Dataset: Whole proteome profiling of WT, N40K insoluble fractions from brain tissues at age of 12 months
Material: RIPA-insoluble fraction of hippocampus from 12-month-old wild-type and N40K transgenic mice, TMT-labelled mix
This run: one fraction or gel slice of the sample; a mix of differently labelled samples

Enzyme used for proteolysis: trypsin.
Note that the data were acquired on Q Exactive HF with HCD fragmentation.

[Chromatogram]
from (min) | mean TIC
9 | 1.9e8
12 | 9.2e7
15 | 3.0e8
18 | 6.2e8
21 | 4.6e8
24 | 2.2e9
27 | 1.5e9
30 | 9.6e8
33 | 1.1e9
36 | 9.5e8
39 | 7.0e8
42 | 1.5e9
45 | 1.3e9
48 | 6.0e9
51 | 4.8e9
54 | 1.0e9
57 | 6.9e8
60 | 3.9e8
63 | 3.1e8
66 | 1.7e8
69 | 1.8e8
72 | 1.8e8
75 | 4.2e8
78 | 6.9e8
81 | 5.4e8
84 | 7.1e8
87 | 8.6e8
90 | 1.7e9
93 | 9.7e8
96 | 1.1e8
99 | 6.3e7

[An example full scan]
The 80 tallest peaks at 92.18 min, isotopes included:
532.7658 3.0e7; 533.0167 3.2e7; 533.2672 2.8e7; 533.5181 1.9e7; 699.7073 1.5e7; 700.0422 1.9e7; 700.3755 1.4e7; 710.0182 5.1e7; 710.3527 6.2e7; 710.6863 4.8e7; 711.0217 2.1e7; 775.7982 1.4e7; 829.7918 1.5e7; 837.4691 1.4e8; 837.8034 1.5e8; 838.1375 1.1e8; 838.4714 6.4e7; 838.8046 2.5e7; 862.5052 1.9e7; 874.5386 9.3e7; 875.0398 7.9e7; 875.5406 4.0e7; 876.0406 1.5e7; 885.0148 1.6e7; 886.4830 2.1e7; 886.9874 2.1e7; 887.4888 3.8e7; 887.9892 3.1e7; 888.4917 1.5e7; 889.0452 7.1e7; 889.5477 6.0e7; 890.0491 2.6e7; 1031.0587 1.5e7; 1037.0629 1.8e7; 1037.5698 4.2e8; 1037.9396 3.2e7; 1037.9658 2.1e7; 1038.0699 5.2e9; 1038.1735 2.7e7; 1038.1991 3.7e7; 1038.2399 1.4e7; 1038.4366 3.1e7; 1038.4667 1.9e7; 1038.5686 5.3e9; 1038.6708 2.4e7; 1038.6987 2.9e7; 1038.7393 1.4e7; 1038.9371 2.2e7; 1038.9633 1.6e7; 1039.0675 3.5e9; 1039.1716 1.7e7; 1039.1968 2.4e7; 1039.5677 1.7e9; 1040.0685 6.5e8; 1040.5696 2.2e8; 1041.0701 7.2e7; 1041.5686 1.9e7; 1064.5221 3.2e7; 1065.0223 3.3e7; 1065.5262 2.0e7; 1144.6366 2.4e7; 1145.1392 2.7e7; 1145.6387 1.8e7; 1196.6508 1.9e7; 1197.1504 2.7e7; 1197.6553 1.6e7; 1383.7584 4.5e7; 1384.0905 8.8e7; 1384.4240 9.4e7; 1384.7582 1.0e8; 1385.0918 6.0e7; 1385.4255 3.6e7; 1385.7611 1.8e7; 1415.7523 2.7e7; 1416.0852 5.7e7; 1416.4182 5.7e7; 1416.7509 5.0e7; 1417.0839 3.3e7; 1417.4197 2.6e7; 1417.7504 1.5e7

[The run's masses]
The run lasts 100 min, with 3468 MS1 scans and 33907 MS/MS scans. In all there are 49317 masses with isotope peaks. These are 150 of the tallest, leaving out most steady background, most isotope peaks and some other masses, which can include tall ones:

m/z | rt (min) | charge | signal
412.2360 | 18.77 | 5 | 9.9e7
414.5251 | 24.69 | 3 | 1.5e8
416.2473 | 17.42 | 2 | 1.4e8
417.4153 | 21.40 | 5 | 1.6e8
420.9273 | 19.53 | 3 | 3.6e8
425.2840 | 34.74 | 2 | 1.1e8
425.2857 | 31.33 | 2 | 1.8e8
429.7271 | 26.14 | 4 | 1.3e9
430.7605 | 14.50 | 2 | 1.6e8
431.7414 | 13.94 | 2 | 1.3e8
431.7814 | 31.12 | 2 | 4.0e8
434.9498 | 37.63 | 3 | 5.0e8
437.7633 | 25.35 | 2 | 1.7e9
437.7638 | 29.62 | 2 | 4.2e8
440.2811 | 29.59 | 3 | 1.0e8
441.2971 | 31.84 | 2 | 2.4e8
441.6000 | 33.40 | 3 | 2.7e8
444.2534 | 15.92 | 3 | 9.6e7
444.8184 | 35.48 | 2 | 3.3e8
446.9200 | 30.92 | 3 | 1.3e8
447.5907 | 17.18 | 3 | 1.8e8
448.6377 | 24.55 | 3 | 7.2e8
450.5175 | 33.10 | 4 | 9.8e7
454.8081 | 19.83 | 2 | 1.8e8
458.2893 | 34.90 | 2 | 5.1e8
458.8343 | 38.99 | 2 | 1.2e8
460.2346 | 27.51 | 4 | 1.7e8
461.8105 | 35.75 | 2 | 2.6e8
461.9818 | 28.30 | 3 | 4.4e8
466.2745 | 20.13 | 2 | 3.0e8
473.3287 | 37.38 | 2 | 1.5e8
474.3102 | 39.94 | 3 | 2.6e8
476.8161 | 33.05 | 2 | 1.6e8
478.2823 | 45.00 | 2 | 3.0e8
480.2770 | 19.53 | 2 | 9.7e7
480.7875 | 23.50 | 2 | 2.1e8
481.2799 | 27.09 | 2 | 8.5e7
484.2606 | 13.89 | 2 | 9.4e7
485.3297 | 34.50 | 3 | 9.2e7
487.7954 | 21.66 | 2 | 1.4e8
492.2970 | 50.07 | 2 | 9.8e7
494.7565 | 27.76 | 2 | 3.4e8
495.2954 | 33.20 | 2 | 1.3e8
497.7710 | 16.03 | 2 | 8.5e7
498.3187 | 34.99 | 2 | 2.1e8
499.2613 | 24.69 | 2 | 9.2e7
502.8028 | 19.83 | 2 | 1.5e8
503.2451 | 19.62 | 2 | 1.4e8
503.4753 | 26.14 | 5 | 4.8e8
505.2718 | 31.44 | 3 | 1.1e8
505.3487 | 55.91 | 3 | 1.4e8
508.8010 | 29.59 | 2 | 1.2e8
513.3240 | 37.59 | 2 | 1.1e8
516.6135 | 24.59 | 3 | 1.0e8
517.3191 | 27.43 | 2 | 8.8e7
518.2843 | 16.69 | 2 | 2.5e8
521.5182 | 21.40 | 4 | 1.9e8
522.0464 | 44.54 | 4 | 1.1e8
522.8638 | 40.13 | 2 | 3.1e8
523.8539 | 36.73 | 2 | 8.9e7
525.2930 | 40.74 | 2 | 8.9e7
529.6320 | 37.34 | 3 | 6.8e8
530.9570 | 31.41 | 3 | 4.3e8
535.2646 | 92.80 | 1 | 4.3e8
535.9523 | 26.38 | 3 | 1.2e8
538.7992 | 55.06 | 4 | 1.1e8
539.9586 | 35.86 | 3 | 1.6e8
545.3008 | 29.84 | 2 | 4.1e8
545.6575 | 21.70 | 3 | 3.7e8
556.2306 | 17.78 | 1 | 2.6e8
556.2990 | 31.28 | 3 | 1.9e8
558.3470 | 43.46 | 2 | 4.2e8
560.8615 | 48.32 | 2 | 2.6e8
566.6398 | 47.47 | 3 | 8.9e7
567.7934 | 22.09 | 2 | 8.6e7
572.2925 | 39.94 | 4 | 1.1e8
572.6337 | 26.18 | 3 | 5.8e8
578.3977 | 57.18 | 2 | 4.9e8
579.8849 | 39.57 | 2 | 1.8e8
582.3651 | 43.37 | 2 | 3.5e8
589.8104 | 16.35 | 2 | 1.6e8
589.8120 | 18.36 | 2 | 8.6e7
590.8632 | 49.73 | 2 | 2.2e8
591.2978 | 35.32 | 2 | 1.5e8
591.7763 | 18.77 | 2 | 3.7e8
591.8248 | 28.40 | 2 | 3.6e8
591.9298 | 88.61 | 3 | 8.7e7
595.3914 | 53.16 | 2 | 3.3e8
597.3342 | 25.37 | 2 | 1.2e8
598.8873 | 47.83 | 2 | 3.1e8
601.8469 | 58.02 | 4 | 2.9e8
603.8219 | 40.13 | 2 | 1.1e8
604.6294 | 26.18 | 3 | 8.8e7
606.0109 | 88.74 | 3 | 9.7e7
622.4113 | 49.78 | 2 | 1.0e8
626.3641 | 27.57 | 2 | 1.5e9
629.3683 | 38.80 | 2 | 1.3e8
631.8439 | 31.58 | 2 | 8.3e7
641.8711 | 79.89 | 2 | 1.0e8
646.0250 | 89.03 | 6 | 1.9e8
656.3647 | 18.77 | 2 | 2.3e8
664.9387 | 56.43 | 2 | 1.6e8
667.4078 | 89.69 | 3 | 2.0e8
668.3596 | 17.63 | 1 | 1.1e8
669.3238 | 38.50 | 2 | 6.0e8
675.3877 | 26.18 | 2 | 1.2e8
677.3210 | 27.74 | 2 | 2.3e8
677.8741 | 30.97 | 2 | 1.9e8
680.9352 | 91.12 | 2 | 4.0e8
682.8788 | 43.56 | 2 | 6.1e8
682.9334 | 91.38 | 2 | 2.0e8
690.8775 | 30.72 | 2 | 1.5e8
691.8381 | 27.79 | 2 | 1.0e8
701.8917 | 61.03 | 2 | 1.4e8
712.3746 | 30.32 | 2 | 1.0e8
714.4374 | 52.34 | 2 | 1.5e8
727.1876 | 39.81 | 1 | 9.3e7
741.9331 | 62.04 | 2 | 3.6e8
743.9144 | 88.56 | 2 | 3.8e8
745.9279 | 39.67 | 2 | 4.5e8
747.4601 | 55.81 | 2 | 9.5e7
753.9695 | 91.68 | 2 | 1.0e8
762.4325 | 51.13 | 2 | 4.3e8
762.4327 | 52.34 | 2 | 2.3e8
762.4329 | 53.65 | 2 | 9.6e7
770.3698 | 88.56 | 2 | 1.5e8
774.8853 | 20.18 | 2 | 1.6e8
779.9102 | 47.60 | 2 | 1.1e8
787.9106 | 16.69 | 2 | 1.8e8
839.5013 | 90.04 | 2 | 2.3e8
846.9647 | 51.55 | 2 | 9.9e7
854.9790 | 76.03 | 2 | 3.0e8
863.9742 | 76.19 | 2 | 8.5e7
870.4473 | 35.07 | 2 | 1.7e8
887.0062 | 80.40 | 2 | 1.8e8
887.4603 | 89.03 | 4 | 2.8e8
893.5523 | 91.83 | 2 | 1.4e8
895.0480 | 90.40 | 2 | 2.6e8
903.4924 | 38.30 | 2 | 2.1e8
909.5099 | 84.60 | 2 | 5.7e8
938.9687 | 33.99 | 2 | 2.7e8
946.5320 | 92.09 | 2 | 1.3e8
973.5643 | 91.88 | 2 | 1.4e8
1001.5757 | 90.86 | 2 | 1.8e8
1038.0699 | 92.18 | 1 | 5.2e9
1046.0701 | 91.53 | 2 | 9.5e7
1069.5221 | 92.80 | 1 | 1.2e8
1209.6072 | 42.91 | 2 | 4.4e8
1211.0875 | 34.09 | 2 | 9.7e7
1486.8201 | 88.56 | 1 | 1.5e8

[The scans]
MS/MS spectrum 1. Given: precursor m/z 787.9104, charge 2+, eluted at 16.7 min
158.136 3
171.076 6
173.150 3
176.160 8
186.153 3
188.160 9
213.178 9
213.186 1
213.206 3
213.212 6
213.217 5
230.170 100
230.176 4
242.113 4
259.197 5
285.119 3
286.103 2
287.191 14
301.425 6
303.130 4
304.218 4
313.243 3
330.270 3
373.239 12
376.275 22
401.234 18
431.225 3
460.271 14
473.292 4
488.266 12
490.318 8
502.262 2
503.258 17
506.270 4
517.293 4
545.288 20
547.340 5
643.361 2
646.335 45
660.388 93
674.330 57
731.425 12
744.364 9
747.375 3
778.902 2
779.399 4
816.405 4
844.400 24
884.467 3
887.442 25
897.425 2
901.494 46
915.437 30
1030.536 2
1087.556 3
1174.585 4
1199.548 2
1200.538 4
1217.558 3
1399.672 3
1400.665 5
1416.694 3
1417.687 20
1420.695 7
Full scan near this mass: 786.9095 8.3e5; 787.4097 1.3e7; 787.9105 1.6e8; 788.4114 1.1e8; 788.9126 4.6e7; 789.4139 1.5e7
Plausible peptides:
1. [+229.1629]-GNSGEP[+15.9949]GAP[+15.9949]GNK[+229.1629] (75%)
Source protein: Collagen alpha-1(I) chain (Col1a1, P11087), if the peptide is right
Fragment annotation:
ion	m/z
internal P[+15.9949]G	171.076
tag ion	230.170
internal P[+15.9949]GA	242.113
a(1)	259.197
internal P[+15.9949]GN	285.119
b(1)	287.191
a(2)	373.239
y(1)	376.275
b(2)	401.234
a(3)	460.271
y(2)-17	473.292
b(3)	488.266
y(2)	490.318
a(4)	517.293
b(4)	545.288
y(3)	547.340
y(4)-17	643.361
a(5)	646.335
y(4)	660.388
b(5)	674.330
y(5)	731.425
parent-18^2	778.902
parent-17^2	779.399
a(7)	816.405
b(7)	844.400
y(7)-17	884.467
a(8)	887.442
b(8)-18	897.425
y(7)	901.494
b(8)	915.437
y(8)	1030.536
y(9)	1087.556
y(10)	1174.585
b(11)	1199.548

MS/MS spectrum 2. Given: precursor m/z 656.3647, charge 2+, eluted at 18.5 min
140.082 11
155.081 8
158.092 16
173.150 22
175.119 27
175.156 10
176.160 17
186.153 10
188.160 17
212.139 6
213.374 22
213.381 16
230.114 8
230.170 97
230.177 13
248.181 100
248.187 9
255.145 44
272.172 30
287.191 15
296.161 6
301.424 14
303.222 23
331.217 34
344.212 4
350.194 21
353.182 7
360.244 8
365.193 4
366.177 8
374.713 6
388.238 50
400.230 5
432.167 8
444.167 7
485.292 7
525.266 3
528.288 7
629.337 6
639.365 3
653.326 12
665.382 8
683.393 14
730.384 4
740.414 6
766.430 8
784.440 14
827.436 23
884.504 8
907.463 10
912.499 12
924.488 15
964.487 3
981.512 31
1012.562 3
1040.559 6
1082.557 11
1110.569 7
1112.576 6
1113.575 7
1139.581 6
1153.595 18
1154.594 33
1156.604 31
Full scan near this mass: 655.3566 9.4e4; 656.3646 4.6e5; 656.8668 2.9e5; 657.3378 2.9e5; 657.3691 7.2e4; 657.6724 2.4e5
Plausible peptides:
1. [+229.1629]-ASPSGTPAPAAR (90%)
Source protein: Nephrocystin-4 (Nphp4, P59240)
Fragment annotation:
ion	m/z
y(1)-17	158.092
y(1)	175.119
tag ion	230.170
a(2)	360.244
b(2)	388.238
b(3)	485.292
b(5)	629.337
y(7)-18	665.382
y(7)	683.393
b(6)	730.384
y(8)	740.414
b(7)	827.436
y(10)-17	907.463
y(10)	924.488

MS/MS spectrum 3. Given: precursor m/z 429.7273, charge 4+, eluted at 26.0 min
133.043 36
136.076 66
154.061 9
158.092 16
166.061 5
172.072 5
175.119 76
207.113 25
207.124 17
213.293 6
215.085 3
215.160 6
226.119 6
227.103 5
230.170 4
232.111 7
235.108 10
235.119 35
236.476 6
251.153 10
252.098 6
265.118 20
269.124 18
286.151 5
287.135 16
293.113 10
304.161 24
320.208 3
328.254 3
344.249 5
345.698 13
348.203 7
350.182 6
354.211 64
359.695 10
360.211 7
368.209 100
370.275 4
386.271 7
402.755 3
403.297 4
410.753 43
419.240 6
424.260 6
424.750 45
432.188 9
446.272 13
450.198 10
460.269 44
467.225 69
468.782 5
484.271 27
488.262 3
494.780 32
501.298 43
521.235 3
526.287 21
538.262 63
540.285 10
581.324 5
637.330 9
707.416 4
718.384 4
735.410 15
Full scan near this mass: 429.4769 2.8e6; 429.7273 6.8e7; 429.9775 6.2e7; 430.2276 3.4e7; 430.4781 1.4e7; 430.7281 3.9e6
Plausible peptides:
1. [+229.1629]-RDPHLAC[+57.0215]VAYER (99%)
Source protein: Clathrin heavy chain 1 (Cltc, Q68FD5)
Fragment annotation:
ion	m/z
imm. C(cam)	133.043
imm. Y	136.076
y(1)-17	158.092
y(1)	175.119
internal AY-28	207.113
internal PH-28	207.124
tag ion	230.170
internal AY	235.108
internal PH	235.119
b(2)^2	251.153
internal YE-28	265.118
y(2)-18	286.151
y(2)-17	287.135
internal YE	293.113
y(2)	304.161
internal PHL	348.203
b(4)-17^2	359.695
b(4)^2	368.209
b(1)	386.271
internal PHLA	419.240
b(5)^2	424.750
y(3)-17	450.198
b(6)^2	460.269
y(3)	467.225
b(2)-17	484.271
b(2)	501.298
y(4)-17	521.235
y(4)	538.262
b(7)^2	540.285
b(3)-17	581.324
y(5)	637.330
a(4)	707.416
b(4)-17	718.384
b(4)	735.410

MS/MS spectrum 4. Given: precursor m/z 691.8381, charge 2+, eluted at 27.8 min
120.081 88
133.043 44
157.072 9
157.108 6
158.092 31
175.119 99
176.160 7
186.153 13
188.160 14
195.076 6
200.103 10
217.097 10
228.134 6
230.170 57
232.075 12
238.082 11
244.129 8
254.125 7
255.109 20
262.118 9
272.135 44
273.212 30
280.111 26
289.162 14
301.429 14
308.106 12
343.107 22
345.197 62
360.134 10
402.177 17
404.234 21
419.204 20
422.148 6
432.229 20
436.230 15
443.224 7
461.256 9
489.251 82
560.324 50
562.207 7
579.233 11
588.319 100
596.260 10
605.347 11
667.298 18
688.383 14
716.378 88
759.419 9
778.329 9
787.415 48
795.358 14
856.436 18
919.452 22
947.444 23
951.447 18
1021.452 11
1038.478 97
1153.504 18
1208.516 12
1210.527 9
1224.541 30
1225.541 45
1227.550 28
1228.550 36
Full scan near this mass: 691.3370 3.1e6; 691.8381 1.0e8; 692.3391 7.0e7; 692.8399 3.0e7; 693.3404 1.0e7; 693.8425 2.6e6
Plausible peptides:
1. [+229.1629]-DSGVQAC[+57.0215]FNR (99%)
Source protein: Guanine nucleotide-binding protein G(i) subunit alpha-1 (Gnai1, B2RSH2)
Fragment annotation:
ion	m/z
imm. F	120.081
imm. C(cam)	133.043
y(1)-18	157.108
y(1)-17	158.092
y(1)	175.119
internal QA	200.103
internal VQ	228.134
tag ion	230.170
internal AC[+57.0215]	232.075
internal SGV	244.129
internal FN	262.118
y(2)-17	272.135
internal C[+57.0215]F-28	280.111
y(2)	289.162
internal C[+57.0215]F	308.106
b(1)	345.197
internal QAC[+57.0215]	360.134
a(2)	404.234
y(3)-17	419.204
internal C[+57.0215]FN	422.148
b(2)	432.229
y(3)	436.230
a(3)	461.256
b(3)	489.251
a(4)	560.324
y(4)-17	579.233
b(4)	588.319
y(4)	596.260
y(5)	667.298
a(5)	688.383
b(5)	716.378
a(6)	759.419
y(6)-17	778.329
b(6)	787.415
y(6)	795.358
a(7)	919.452
b(7)	947.444
y(8)	951.447
y(9)-17	1021.452
y(9)	1038.478

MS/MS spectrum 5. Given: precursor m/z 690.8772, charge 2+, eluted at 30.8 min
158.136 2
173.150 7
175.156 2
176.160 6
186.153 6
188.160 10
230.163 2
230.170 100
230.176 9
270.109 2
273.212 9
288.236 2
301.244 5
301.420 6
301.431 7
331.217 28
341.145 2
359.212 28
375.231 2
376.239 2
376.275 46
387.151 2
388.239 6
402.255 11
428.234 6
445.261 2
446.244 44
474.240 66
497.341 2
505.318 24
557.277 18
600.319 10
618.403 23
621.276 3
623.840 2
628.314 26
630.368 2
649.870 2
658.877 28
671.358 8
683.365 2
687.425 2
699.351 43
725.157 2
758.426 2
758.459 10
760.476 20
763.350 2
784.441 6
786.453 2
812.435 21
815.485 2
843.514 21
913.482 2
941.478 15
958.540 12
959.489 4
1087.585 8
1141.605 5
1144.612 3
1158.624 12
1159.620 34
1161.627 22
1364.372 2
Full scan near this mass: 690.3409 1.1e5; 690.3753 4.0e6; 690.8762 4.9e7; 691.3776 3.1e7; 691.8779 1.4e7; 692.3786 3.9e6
Plausible peptides:
1. [+229.1629]-EDM[+15.9949]AALEK[+229.1629] (99%)
Source protein: Tubulin alpha-1B chain (Tuba1b, P05213) (or a close relative)
Fragment annotation:
ion	m/z
tag ion	230.170
a(1)	331.217
b(1)	359.212
y(1)	376.275
a(2)	446.244
b(2)	474.240
y(2)	505.318
b(3)-64	557.277
y(3)	618.403
b(3)	621.276
b(4)-64	628.314
parent-64^2	658.877
b(5)-64	699.351
y(5)	760.476
b(5)	763.350
b(6)-64	812.435
y(6)-64	843.514
b(7)-64	941.478
y(7)-64	958.540

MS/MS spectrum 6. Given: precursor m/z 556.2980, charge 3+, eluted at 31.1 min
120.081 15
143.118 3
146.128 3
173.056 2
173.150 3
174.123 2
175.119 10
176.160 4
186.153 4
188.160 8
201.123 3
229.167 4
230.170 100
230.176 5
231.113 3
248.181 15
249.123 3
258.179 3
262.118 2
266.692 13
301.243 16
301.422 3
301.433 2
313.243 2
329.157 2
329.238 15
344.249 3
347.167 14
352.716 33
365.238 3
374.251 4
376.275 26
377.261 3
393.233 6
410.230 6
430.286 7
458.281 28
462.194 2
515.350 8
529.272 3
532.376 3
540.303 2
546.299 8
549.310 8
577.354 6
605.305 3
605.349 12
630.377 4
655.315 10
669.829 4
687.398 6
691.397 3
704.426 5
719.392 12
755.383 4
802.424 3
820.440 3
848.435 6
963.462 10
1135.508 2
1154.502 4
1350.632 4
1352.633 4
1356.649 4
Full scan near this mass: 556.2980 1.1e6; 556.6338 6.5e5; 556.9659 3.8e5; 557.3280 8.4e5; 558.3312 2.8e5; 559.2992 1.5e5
Plausible peptides:
1. [+229.1629]-VEFNEDGDRK[+229.1629] (99%)
Source protein: Glutamate receptor ionotropic, NMDA 1 (Grin1, P35438)
Fragment annotation:
ion	m/z
imm. F	120.081
internal DG	173.056
tag ion	230.170
y(2)-17^2	258.179
internal FN	262.118
y(2)^2	266.692
a(1)	301.243
internal GDR	329.157
b(1)	329.238
y(4)^2	352.716
y(1)	376.275
y(5)^2	410.230
a(2)	430.286
b(2)	458.281
y(2)-17	515.350
y(2)	532.376
a(3)	577.354
y(8)^2	605.305
b(3)	605.349
y(3)-17	630.377
y(9)^2	669.829
y(4)-17	687.398
a(4)	691.397
y(4)	704.426
b(4)	719.392
y(5)-17	802.424
a(5)	820.440
b(5)	848.435
b(6)	963.462
b(8)	1135.508

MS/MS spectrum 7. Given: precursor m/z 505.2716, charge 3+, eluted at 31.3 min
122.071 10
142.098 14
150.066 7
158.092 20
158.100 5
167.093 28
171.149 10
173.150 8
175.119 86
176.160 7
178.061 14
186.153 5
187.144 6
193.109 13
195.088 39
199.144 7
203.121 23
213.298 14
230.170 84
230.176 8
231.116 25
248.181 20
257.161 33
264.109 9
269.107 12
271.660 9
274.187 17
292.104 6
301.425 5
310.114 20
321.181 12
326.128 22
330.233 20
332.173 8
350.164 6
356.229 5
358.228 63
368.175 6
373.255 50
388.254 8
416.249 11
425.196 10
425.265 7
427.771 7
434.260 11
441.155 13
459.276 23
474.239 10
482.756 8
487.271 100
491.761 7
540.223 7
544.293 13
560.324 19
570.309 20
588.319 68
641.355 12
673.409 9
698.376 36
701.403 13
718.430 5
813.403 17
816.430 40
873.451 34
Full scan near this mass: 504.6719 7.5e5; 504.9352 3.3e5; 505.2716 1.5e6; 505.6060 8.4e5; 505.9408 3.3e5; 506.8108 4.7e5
Plausible peptides:
1. [+229.1629]-QETLDGHMVVR (99%)
Source protein: a variant or close relative of Neural cell adhesion molecule 1 (Ncam1, P13595)
Fragment annotation:
ion	m/z
y(1)-17	158.092
internal GH-28	167.093
internal VV-28	171.149
y(1)	175.119
internal GH	195.088
internal VV	199.144
internal MV-28	203.121
tag ion	230.170
internal MV	231.116
y(2)-17	257.161
internal HM	269.107
y(2)	274.187
internal DGH	310.114
y(5)^2	321.181
internal GHM	326.128
a(1)	330.233
y(3)-17	356.229
b(1)	358.228
internal HMV	368.175
y(3)	373.255
internal GHMV	425.196
internal DGHM	441.155
a(2)	459.276
b(2)	487.271
a(3)	560.324
b(3)-18	570.309
b(3)	588.319
y(5)	641.355
a(4)	673.409
y(6)	698.376
b(4)	701.403
y(7)	813.403
b(5)	816.430
b(6)	873.451

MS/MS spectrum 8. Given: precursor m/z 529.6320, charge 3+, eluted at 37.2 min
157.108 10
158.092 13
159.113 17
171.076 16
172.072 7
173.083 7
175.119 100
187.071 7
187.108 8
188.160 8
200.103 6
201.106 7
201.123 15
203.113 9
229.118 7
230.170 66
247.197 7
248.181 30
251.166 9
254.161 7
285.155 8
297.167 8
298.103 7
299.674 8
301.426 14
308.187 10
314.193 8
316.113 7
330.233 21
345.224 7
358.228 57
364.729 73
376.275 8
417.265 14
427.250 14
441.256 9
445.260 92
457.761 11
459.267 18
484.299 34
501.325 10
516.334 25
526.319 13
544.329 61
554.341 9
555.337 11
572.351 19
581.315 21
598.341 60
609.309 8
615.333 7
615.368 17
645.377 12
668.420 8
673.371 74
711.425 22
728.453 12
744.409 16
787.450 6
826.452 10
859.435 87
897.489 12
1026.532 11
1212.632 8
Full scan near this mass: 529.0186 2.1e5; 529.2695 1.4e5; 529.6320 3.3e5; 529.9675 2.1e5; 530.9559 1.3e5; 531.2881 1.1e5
Plausible peptides:
1. [+229.1629]-QSVEADINGLRR (99%)
Source protein: Keratin, type I cytoskeletal 10 (KRT10, P13645, Homo sapiens) (or a close relative), a common contaminant
Fragment annotation:
ion	m/z
y(1)-18	157.108
y(1)-17	158.092
internal SV-28	159.113
internal NG	172.072
y(1)	175.119
internal AD	187.071
internal SV	187.108
internal VE-28	201.123
internal VE	229.118
tag ion	230.170
y(4)^2	251.166
internal ING	285.155
internal EAD-18	298.103
y(5)-17^2	299.674
y(5)^2	308.187
y(2)-17	314.193
internal EAD	316.113
a(1)	330.233
b(1)	358.228
y(6)^2	364.729
a(2)	417.265
b(2)-18	427.250
internal NGLR	441.256
b(2)	445.260
y(8)^2	457.761
y(4)-17	484.299
y(4)	501.325
a(3)	516.334
b(3)-18	526.319
b(3)	544.329
y(5)-17	598.341
y(11)^2	615.333
y(5)	615.368
a(4)	645.377
b(4)	673.371
y(6)-17	711.425
y(6)	728.453
b(5)	744.409
y(7)-17	826.452
b(6)	859.435
y(8)-17	897.489
y(9)-17	1026.532
y(11)-17	1212.632

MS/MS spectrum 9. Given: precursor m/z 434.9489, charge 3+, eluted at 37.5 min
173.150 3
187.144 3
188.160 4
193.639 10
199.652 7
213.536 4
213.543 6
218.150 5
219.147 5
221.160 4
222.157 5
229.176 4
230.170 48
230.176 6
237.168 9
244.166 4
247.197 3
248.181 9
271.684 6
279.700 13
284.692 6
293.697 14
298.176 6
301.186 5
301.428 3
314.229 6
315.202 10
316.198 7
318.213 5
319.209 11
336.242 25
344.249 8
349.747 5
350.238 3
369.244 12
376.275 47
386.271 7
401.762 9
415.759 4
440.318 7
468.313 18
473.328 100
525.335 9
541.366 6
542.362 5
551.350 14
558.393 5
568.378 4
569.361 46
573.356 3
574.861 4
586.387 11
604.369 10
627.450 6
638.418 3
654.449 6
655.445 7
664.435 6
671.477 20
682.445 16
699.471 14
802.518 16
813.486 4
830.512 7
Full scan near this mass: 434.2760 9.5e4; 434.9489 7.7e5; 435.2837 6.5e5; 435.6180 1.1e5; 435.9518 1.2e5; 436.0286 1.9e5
Plausible peptides:
1. [+229.1629]-RVTIMPK[+229.1629] (98%)
Source protein: Histone H3.3 (H3-3a, P84244) (or a close relative)
Fragment annotation:
ion	m/z
b(1)^2	193.639
tag ion	230.170
y(2)^2	237.168
b(3)-18^2	284.692
b(3)^2	293.697
b(4)^2	350.238
y(1)	376.275
b(1)	386.271
b(5)^2	415.759
b(2)-17	468.313
y(2)	473.328
a(3)	558.393
b(3)-18	568.378
b(3)-17	569.361
b(3)	586.387
y(3)	604.369
a(4)	671.477
b(4)-17	682.445
b(4)	699.471
a(5)	802.518
b(5)-17	813.486
b(5)	830.512

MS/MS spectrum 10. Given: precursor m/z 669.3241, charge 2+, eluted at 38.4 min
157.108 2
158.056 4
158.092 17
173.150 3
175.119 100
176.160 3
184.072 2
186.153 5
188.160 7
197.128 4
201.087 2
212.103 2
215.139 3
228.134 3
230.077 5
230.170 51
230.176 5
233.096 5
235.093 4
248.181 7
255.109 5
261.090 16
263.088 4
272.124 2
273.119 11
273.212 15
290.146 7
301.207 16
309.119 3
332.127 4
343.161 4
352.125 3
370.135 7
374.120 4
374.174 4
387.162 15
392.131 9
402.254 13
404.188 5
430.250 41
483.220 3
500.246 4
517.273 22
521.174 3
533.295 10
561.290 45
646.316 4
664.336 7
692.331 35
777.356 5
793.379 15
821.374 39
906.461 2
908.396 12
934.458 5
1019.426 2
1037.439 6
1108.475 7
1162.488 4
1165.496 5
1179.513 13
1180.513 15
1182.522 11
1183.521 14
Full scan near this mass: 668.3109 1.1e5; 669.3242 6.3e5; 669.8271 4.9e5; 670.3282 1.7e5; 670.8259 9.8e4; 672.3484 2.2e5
Plausible peptides:
1. [+229.1629]-AEMMELNDR (99%)
Source protein: Glial fibrillary acidic protein (Gfap, P03995)
Fragment annotation:
ion	m/z
y(1)-18	157.108
y(1)-17	158.092
y(1)	175.119
internal LN	228.134
internal ND	230.077
tag ion	230.170
internal EM-28	233.096
internal MM-28	235.093
internal EM	261.090
internal MM	263.088
y(2)-17	273.119
a(1)	273.212
y(2)	290.146
b(1)	301.207
internal LND	343.161
internal EMM-18	374.120
internal MEL	374.174
y(3)-17	387.162
internal EMM	392.131
a(2)	402.254
y(3)	404.188
b(2)	430.250
y(4)-17	500.246
y(4)	517.273
internal EMME	521.174
a(3)	533.295
b(3)	561.290
y(5)	646.316
a(4)	664.336
b(4)	692.331
y(6)	777.356
a(5)	793.379
b(5)	821.374
a(6)	906.461
y(7)	908.396
b(6)	934.458
y(8)-18	1019.426
y(8)	1037.439

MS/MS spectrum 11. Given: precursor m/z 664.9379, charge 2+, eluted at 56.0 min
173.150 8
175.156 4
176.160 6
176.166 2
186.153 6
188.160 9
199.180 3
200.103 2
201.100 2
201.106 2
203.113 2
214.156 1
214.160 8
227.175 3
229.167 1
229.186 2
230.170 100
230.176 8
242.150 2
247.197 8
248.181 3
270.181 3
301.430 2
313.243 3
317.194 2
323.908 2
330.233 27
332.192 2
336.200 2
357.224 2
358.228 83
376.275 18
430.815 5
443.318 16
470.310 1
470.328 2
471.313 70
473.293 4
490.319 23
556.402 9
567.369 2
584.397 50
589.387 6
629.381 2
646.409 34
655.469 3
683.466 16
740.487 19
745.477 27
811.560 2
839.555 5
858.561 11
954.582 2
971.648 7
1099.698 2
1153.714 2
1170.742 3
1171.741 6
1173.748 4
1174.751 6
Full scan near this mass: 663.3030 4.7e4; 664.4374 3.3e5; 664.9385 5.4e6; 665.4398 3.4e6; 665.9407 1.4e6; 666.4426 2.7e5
Plausible peptides:
1. [+229.1629]-QLIVGVNK[+229.1629] (90%)
2. [+229.1629]-QILVGVNK[+229.1629] (10%)
Source protein: Elongation factor 1-alpha 1 (Eef1a1, P10126) (or a close relative)
Fragment annotation (first sequence):
ion	m/z
internal LI-28	199.180
internal LI	227.175
tag ion	230.170
internal IVG	270.181
a(1)	330.233
b(1)	358.228
y(1)	376.275
a(2)	443.318
b(2)	471.313
y(2)-17	473.293
y(2)	490.319
a(3)	556.402
b(3)-17	567.369
b(3)	584.397
y(3)	589.387
y(4)-17	629.381
y(4)	646.409
a(4)	655.469
b(4)	683.466
b(5)	740.487
y(5)	745.477
a(6)	811.560
b(6)	839.555
y(6)	858.561
y(7)	971.648

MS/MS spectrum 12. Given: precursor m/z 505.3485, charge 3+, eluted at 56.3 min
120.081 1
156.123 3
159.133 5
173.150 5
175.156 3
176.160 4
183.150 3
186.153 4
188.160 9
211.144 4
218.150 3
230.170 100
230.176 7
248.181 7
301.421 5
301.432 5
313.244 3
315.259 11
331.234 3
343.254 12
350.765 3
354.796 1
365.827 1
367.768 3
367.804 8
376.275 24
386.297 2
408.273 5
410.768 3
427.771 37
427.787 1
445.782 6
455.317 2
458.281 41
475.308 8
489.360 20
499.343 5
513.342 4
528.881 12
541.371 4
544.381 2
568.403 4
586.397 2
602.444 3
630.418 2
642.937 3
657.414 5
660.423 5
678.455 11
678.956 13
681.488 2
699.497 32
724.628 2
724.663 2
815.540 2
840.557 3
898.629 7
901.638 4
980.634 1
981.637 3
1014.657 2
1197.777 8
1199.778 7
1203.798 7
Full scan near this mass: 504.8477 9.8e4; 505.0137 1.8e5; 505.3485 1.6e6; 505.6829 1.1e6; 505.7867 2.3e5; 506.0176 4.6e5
Plausible peptides:
1. [+229.1629]-IDK[+229.1629]PILK[+229.1629] (99%)
Source protein: Large ribosomal subunit protein uL2 (Rpl8, P62918)
Fragment annotation:
ion	m/z
tag ion	230.170
a(1)	315.259
b(1)	343.254
y(1)	376.275
b(3)^2	408.273
b(2)	458.281
y(2)	489.360
parent-18^3	499.343
b(5)^2	513.342
y(5)^2	528.881
internal K[+229.1629]PI	568.403
y(6)^2	586.397
y(3)	602.444
y(4)-18	681.488
y(4)	699.497
b(3)	815.540

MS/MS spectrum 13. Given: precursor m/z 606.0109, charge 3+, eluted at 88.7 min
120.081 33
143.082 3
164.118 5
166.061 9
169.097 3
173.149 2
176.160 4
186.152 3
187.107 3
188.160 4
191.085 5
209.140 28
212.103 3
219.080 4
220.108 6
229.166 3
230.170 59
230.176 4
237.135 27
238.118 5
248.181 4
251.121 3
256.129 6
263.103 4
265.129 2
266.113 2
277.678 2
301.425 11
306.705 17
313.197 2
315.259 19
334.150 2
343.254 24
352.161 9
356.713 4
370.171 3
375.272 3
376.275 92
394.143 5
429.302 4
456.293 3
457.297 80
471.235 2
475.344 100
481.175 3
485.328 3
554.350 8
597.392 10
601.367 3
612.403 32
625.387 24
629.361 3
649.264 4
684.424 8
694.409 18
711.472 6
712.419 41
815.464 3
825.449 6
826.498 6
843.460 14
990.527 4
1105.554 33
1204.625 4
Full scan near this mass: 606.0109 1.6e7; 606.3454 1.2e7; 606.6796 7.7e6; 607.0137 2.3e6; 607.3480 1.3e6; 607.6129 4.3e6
Plausible peptides:
1. [+229.1629]-INPASMFDVHVK[+229.1629] (99%)
Source protein: Glycogen phosphorylase, brain form (Pygb, Q8CI94)
Fragment annotation:
ion	m/z
imm. F	120.081
internal PA	169.097
internal SM-28	191.085
internal VH-28	209.140
internal NP	212.103
internal SM	219.080
tag ion	230.170
internal VH	237.135
internal PAS-18	238.118
internal PAS	256.129
internal FD	263.103
y(3)^2	306.705
a(1)	315.259
b(1)	343.254
internal DVH	352.161
internal NPAS	370.171
y(1)	376.275
internal MFD	394.143
a(2)	429.302
b(2)	457.297
y(2)	475.344
internal SMFD	481.175
b(3)	554.350
a(4)	597.392
y(3)	612.403
b(4)	625.387
internal PASMFD	649.264
a(5)	684.424
b(5)-18	694.409
y(4)	711.472
b(5)	712.419
a(6)	815.464
b(6)-18	825.449
y(5)	826.498
b(6)	843.460
b(7)	990.527
b(8)	1105.554
b(9)	1204.625

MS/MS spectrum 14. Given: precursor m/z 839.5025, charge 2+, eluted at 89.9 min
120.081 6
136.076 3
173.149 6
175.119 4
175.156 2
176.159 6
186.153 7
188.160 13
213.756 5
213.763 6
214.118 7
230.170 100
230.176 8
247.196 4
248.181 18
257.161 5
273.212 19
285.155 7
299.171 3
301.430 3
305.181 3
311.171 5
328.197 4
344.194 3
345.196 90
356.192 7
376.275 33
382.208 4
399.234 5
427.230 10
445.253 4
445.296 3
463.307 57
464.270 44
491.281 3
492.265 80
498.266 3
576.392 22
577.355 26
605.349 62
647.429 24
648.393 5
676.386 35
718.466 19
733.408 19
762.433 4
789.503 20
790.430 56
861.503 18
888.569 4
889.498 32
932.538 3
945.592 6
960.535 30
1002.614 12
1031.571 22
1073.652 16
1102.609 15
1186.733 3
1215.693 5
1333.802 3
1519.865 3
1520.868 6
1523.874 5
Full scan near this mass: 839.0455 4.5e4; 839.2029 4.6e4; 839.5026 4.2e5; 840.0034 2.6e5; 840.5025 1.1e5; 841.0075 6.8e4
Plausible peptides:
1. [+229.1629]-DFLAGGVAAAISK[+229.1629] (99%)
Source protein: ADP/ATP translocase 2 (Slc25a5, P51881)
Fragment annotation:
ion	m/z
imm. F	120.081
internal GGV	214.118
tag ion	230.170
internal AGGV	285.155
internal LAGG	299.171
b(1)	345.196
y(1)	376.275
y(2)-18	445.296
y(2)	463.307
a(2)	464.270
b(2)	492.265
y(3)	576.392
a(3)	577.355
b(3)	605.349
y(4)	647.429
a(4)	648.393
b(4)	676.386
y(5)	718.466
b(5)	733.408
a(6)	762.433
y(6)	789.503
b(6)	790.430
a(7)	861.503
y(7)	888.569
b(7)	889.498
a(8)	932.538
y(8)	945.592
b(8)	960.535
y(9)	1002.614
b(9)	1031.571
y(10)	1073.652
b(10)	1102.609
y(11)	1186.733
b(11)	1215.693
y(12)	1333.802

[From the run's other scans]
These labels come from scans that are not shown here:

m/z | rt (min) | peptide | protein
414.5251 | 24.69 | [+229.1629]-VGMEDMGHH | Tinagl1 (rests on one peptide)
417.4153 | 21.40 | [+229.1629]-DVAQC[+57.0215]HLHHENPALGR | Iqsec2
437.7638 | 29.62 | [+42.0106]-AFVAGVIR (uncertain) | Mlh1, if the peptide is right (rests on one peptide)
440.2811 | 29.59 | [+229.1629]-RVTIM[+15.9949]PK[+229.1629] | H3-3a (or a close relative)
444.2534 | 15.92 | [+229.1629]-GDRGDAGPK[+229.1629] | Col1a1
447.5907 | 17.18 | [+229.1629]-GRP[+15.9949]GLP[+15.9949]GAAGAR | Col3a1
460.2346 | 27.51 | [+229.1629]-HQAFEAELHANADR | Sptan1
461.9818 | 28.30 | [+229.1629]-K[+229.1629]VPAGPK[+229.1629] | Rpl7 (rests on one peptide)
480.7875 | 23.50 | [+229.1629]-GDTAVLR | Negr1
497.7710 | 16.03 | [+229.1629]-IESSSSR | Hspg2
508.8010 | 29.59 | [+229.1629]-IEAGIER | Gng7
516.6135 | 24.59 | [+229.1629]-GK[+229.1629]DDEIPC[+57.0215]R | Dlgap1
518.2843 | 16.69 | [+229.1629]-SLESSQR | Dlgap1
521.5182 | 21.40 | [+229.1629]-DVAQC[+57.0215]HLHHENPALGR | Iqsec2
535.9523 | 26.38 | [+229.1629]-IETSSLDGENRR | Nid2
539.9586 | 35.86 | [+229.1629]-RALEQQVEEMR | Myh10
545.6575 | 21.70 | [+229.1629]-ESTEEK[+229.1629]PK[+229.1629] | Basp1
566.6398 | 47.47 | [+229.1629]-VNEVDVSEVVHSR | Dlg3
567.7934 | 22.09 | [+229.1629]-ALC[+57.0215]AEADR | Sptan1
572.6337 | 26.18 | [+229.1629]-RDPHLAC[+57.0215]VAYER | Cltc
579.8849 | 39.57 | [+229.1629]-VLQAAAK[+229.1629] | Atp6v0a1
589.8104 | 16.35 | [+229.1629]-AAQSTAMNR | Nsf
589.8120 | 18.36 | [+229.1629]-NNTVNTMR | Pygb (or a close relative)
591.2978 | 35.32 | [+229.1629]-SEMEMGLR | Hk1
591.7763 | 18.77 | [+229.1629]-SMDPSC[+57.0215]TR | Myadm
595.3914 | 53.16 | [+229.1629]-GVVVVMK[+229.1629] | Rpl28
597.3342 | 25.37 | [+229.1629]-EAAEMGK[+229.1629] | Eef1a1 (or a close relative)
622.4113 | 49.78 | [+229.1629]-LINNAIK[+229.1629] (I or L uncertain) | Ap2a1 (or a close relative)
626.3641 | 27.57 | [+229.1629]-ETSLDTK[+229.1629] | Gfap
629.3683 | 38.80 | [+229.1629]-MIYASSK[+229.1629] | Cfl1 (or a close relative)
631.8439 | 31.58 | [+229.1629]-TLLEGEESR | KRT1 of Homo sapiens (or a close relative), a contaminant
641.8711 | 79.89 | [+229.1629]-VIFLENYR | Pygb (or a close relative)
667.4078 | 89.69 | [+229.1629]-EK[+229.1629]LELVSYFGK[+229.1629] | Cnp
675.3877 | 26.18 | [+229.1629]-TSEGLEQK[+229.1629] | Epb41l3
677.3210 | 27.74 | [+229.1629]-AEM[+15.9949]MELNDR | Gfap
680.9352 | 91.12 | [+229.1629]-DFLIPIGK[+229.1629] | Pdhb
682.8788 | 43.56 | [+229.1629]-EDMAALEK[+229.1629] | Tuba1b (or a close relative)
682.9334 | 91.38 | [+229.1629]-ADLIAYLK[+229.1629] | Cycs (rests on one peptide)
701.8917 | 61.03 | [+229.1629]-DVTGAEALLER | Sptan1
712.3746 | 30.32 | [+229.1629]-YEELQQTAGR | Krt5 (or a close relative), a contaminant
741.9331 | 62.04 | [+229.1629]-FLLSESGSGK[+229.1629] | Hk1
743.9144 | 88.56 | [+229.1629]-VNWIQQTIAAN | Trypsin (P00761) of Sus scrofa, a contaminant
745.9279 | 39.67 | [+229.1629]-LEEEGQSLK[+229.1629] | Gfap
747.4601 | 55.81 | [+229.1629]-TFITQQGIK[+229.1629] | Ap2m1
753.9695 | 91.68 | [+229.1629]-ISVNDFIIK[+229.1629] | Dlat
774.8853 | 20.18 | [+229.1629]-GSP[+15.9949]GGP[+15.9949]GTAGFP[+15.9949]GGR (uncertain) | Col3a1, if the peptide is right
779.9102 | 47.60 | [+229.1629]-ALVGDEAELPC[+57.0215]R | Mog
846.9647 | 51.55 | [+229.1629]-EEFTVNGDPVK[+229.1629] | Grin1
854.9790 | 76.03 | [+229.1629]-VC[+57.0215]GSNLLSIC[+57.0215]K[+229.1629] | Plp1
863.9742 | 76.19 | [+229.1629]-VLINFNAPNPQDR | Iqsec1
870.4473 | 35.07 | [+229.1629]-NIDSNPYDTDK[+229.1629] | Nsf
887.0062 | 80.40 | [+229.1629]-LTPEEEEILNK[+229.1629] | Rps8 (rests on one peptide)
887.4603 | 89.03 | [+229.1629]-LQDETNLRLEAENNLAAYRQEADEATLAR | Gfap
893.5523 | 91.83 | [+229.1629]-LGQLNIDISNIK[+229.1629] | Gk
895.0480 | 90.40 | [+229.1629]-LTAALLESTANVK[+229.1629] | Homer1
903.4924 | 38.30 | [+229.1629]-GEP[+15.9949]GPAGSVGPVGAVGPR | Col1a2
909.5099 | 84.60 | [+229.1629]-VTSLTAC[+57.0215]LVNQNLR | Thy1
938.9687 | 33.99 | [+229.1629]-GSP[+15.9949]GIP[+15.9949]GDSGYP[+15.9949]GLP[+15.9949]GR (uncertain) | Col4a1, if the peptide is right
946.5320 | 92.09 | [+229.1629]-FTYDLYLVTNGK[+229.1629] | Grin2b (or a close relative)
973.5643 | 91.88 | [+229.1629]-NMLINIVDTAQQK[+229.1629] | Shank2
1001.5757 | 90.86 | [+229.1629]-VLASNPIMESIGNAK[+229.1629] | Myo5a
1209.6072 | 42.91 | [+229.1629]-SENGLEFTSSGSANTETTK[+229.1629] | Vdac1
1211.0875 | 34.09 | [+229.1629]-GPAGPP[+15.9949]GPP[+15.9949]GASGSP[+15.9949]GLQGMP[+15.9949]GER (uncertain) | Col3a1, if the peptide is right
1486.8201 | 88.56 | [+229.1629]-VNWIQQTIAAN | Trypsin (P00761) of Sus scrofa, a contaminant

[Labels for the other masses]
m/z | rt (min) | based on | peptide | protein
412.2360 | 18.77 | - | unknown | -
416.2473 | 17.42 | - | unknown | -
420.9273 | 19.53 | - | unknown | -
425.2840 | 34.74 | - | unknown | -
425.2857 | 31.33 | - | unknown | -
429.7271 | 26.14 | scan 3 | [+229.1629]-RDPHLAC[+57.0215]VAYER | Cltc
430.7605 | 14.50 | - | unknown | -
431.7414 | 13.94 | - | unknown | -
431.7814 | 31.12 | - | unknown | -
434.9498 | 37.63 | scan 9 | [+229.1629]-RVTIMPK[+229.1629] | H3-3a (or a close relative)
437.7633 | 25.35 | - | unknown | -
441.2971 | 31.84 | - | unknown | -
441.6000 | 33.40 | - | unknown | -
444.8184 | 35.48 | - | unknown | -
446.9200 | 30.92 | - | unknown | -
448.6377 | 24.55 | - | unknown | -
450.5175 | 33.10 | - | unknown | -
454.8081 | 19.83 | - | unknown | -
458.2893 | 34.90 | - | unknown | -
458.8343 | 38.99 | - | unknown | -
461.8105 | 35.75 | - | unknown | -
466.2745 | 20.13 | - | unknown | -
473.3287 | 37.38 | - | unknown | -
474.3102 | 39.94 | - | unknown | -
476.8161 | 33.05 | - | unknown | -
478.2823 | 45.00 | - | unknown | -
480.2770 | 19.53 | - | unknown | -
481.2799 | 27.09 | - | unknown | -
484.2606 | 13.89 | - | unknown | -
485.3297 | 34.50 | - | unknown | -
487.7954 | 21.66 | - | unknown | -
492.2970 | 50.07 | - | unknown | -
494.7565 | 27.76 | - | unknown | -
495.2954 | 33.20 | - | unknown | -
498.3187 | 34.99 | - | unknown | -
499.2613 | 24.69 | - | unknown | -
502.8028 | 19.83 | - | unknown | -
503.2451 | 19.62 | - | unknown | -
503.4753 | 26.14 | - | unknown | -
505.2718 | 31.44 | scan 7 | [+229.1629]-QETLDGHMVVR | a variant or close relative of Ncam1
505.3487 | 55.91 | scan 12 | [+229.1629]-IDK[+229.1629]PILK[+229.1629] | Rpl8
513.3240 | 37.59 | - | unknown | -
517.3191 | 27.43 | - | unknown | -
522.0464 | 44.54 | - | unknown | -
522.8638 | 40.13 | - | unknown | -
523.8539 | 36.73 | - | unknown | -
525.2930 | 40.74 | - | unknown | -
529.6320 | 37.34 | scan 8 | [+229.1629]-QSVEADINGLRR | KRT10 of Homo sapiens (or a close relative), a contaminant
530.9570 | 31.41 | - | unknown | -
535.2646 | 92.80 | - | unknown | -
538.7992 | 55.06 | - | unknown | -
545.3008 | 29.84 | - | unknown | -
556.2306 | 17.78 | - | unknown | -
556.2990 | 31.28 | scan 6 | [+229.1629]-VEFNEDGDRK[+229.1629] | Grin1
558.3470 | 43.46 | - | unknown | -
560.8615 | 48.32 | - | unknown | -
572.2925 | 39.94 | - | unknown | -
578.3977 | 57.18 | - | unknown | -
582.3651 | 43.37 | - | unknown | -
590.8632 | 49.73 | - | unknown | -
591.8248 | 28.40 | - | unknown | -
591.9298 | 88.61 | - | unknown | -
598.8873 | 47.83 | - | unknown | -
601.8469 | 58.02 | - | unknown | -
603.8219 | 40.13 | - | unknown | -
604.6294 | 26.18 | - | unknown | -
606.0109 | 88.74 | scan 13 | [+229.1629]-INPASMFDVHVK[+229.1629] | Pygb
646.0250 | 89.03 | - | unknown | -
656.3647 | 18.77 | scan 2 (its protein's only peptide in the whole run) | [+229.1629]-ASPSGTPAPAAR | Nphp4 (rests on one peptide)
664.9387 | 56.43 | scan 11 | [+229.1629]-QLIVGVNK[+229.1629] | Eef1a1 (or a close relative)
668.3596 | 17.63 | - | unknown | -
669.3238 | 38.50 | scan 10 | [+229.1629]-AEMMELNDR | Gfap
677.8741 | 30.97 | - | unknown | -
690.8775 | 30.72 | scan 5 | [+229.1629]-EDM[+15.9949]AALEK[+229.1629] | Tuba1b (or a close relative)
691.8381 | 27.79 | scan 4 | [+229.1629]-DSGVQAC[+57.0215]FNR | Gnai1
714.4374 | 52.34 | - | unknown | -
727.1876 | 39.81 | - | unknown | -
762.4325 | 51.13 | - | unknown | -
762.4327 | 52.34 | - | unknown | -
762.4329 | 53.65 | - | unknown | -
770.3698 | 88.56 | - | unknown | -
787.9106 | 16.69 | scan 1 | [+229.1629]-GNSGEP[+15.9949]GAP[+15.9949]GNK[+229.1629] (uncertain) | Col1a1, if the peptide is right
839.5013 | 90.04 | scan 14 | [+229.1629]-DFLAGGVAAAISK[+229.1629] | Slc25a5
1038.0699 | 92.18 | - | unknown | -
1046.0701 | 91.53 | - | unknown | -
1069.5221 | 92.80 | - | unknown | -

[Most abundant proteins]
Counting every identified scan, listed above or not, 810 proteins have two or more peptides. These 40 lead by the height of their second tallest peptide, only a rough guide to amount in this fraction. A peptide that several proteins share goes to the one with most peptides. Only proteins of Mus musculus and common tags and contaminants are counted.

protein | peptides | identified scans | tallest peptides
Actin, cytoplasmic 1 (Actb, P60710) | 23 | 246 | 4.9e9 7.0e8 1.0e7
Tubulin alpha-1B chain (Tuba1b, P05213) (or a close relative) | 7 | 128 | 7.0e8 6.1e8 1.8e8
Glial fibrillary acidic protein (Gfap, P03995) | 17 | 141 | 1.5e9 6.0e8 4.5e8
Clathrin heavy chain 1 (Cltc, Q68FD5) | 22 | 68 | 1.3e9 2.8e8 6.0e7
Unconventional myosin-Va (Myo5a, Q99104) | 13 | 53 | 3.4e8 1.8e8 3.1e7
Spectrin alpha chain, non-erythrocytic 1 (Sptan1, P16546) | 14 | 37 | 4.4e8 1.7e8 1.4e8
Myosin-10 (Myh10, Q61879) | 8 | 34 | 3.0e8 1.6e8 4.4e7
Collagen alpha-1(III) chain (Col3a1, P08121) | 5 | 17 | 1.8e8 1.6e8 9.7e7
Vesicle-fusing ATPase (Nsf, P46460) | 3 | 7 | 1.7e8 1.6e8 1.5e5
Hexokinase-1 (Hk1, P17710) | 12 | 49 | 3.6e8 1.5e8 7.5e6
Homer protein homolog 1 (Homer1, Q9Z2Y3) | 4 | 7 | 2.6e8 1.4e8 8.0e7
Elongation factor 1-alpha 1 (Eef1a1, P10126) | 7 | 16 | 1.6e8 1.2e8 1.7e7
Disks large-associated protein 1 (Dlgap1, Q9D415) | 9 | 20 | 2.5e8 1.0e8 5.8e6
AP-2 complex subunit alpha-1 (Ap2a1, P17426) | 8 | 20 | 1.5e8 1.0e8 4.4e7
Glutamate receptor ionotropic, NMDA 1 (Grin1, P35438) | 7 | 23 | 1.9e8 9.9e7 2.0e7
Glycogen phosphorylase, brain form (Pygb, Q8CI94) | 6 | 29 | 1.0e8 9.7e7 8.6e7
Collagen alpha-1(I) chain (Col1a1, P11087) | 13 | 29 | 1.8e8 9.6e7 7.4e7
Keratin, type II cytoskeletal 1 (KRT1, P04264, Homo sapiens), a common contaminant | 9 | 15 | 4.6e8 8.3e7 7.3e7
Laminin subunit alpha-2 (Lama2, Q60675) | 9 | 23 | 7.5e7 6.7e7 1.5e7
Unconventional myosin-Id (Myo1d, Q5SYD0) | 7 | 10 | 7.1e7 6.7e7 3.9e7
NADH-ubiquinone oxidoreductase 75 kDa subunit, mitochondrial (Ndufs1, Q91VD9) | 6 | 11 | 7.8e7 6.4e7 1.6e7
Keratin, type I cytoskeletal 9 (KRT9, P35527, Homo sapiens), a common contaminant | 6 | 13 | 8.1e7 6.0e7 4.3e7
Polyadenylate-binding protein 1 (Pabpc1, P29341) | 4 | 11 | 6.4e7 5.9e7 1.6e7
IQ motif and SEC7 domain-containing protein 2 (Iqsec2, Q5DU25) | 9 | 15 | 1.9e8 5.4e7 2.4e7
SH3 and multiple ankyrin repeat domains protein 3 (Shank3, Q4ACU6) | 9 | 19 | 5.8e7 5.2e7 3.4e6
Large ribosomal subunit protein uL2 (Rpl8, P62918) | 3 | 8 | 1.4e8 5.1e7 6.2e5
Basement membrane-specific heparan sulfate proteoglycan core protein (Hspg2, Q05793) | 15 | 34 | 8.5e7 5.0e7 2.1e7
Neurofilament medium polypeptide (Nefm, P08553) | 9 | 20 | 7.7e7 4.5e7 1.4e7
Large ribosomal subunit protein eL28 (Rpl28, P41105) | 2 | 38 | 3.3e8 4.4e7
Sorting and assembly machinery component 50 homolog (Samm50, Q8BGH2) | 3 | 8 | 5.6e7 4.0e7 1.1e5
Core histone macro-H2A.1 (Macroh2a1, Q9QZQ8) (or a close relative) | 2 | 8 | 7.9e7 3.7e7
Brain-enriched guanylate kinase-associated protein (Begain, Q68EF6) | 2 | 15 | 4.5e7 3.5e7
Ras/Rap GTPase-activating protein SynGAP (Syngap1, F6SEU4) | 17 | 39 | 9.5e7 3.4e7 1.3e7
Unconventional myosin-VI (Myo6, Q64331) | 4 | 9 | 4.0e7 3.3e7 3.3e6
Leucine-rich repeat-containing protein 7 (Lrrc7, Q80TE7) | 7 | 12 | 4.9e7 3.2e7 3.9e6
Collagen alpha-1(IV) chain (Col4a1, P02463) | 2 | 16 | 2.7e8 3.1e7
Collagen alpha-2(I) chain (Col1a2, Q01149) | 12 | 20 | 2.1e8 2.9e7 9.7e6
Breast carcinoma-amplified sequence 1 homolog (Bcas1, Q80YN3) | 6 | 14 | 6.1e7 2.8e7 6.4e6
Ankyrin-2 (Ank2, Q8C8R3) | 8 | 12 | 4.5e7 2.7e7 1.5e7
Laminin subunit gamma-1 (Lamc1, P02468) | 4 | 11 | 2.8e7 2.7e7 2.3e7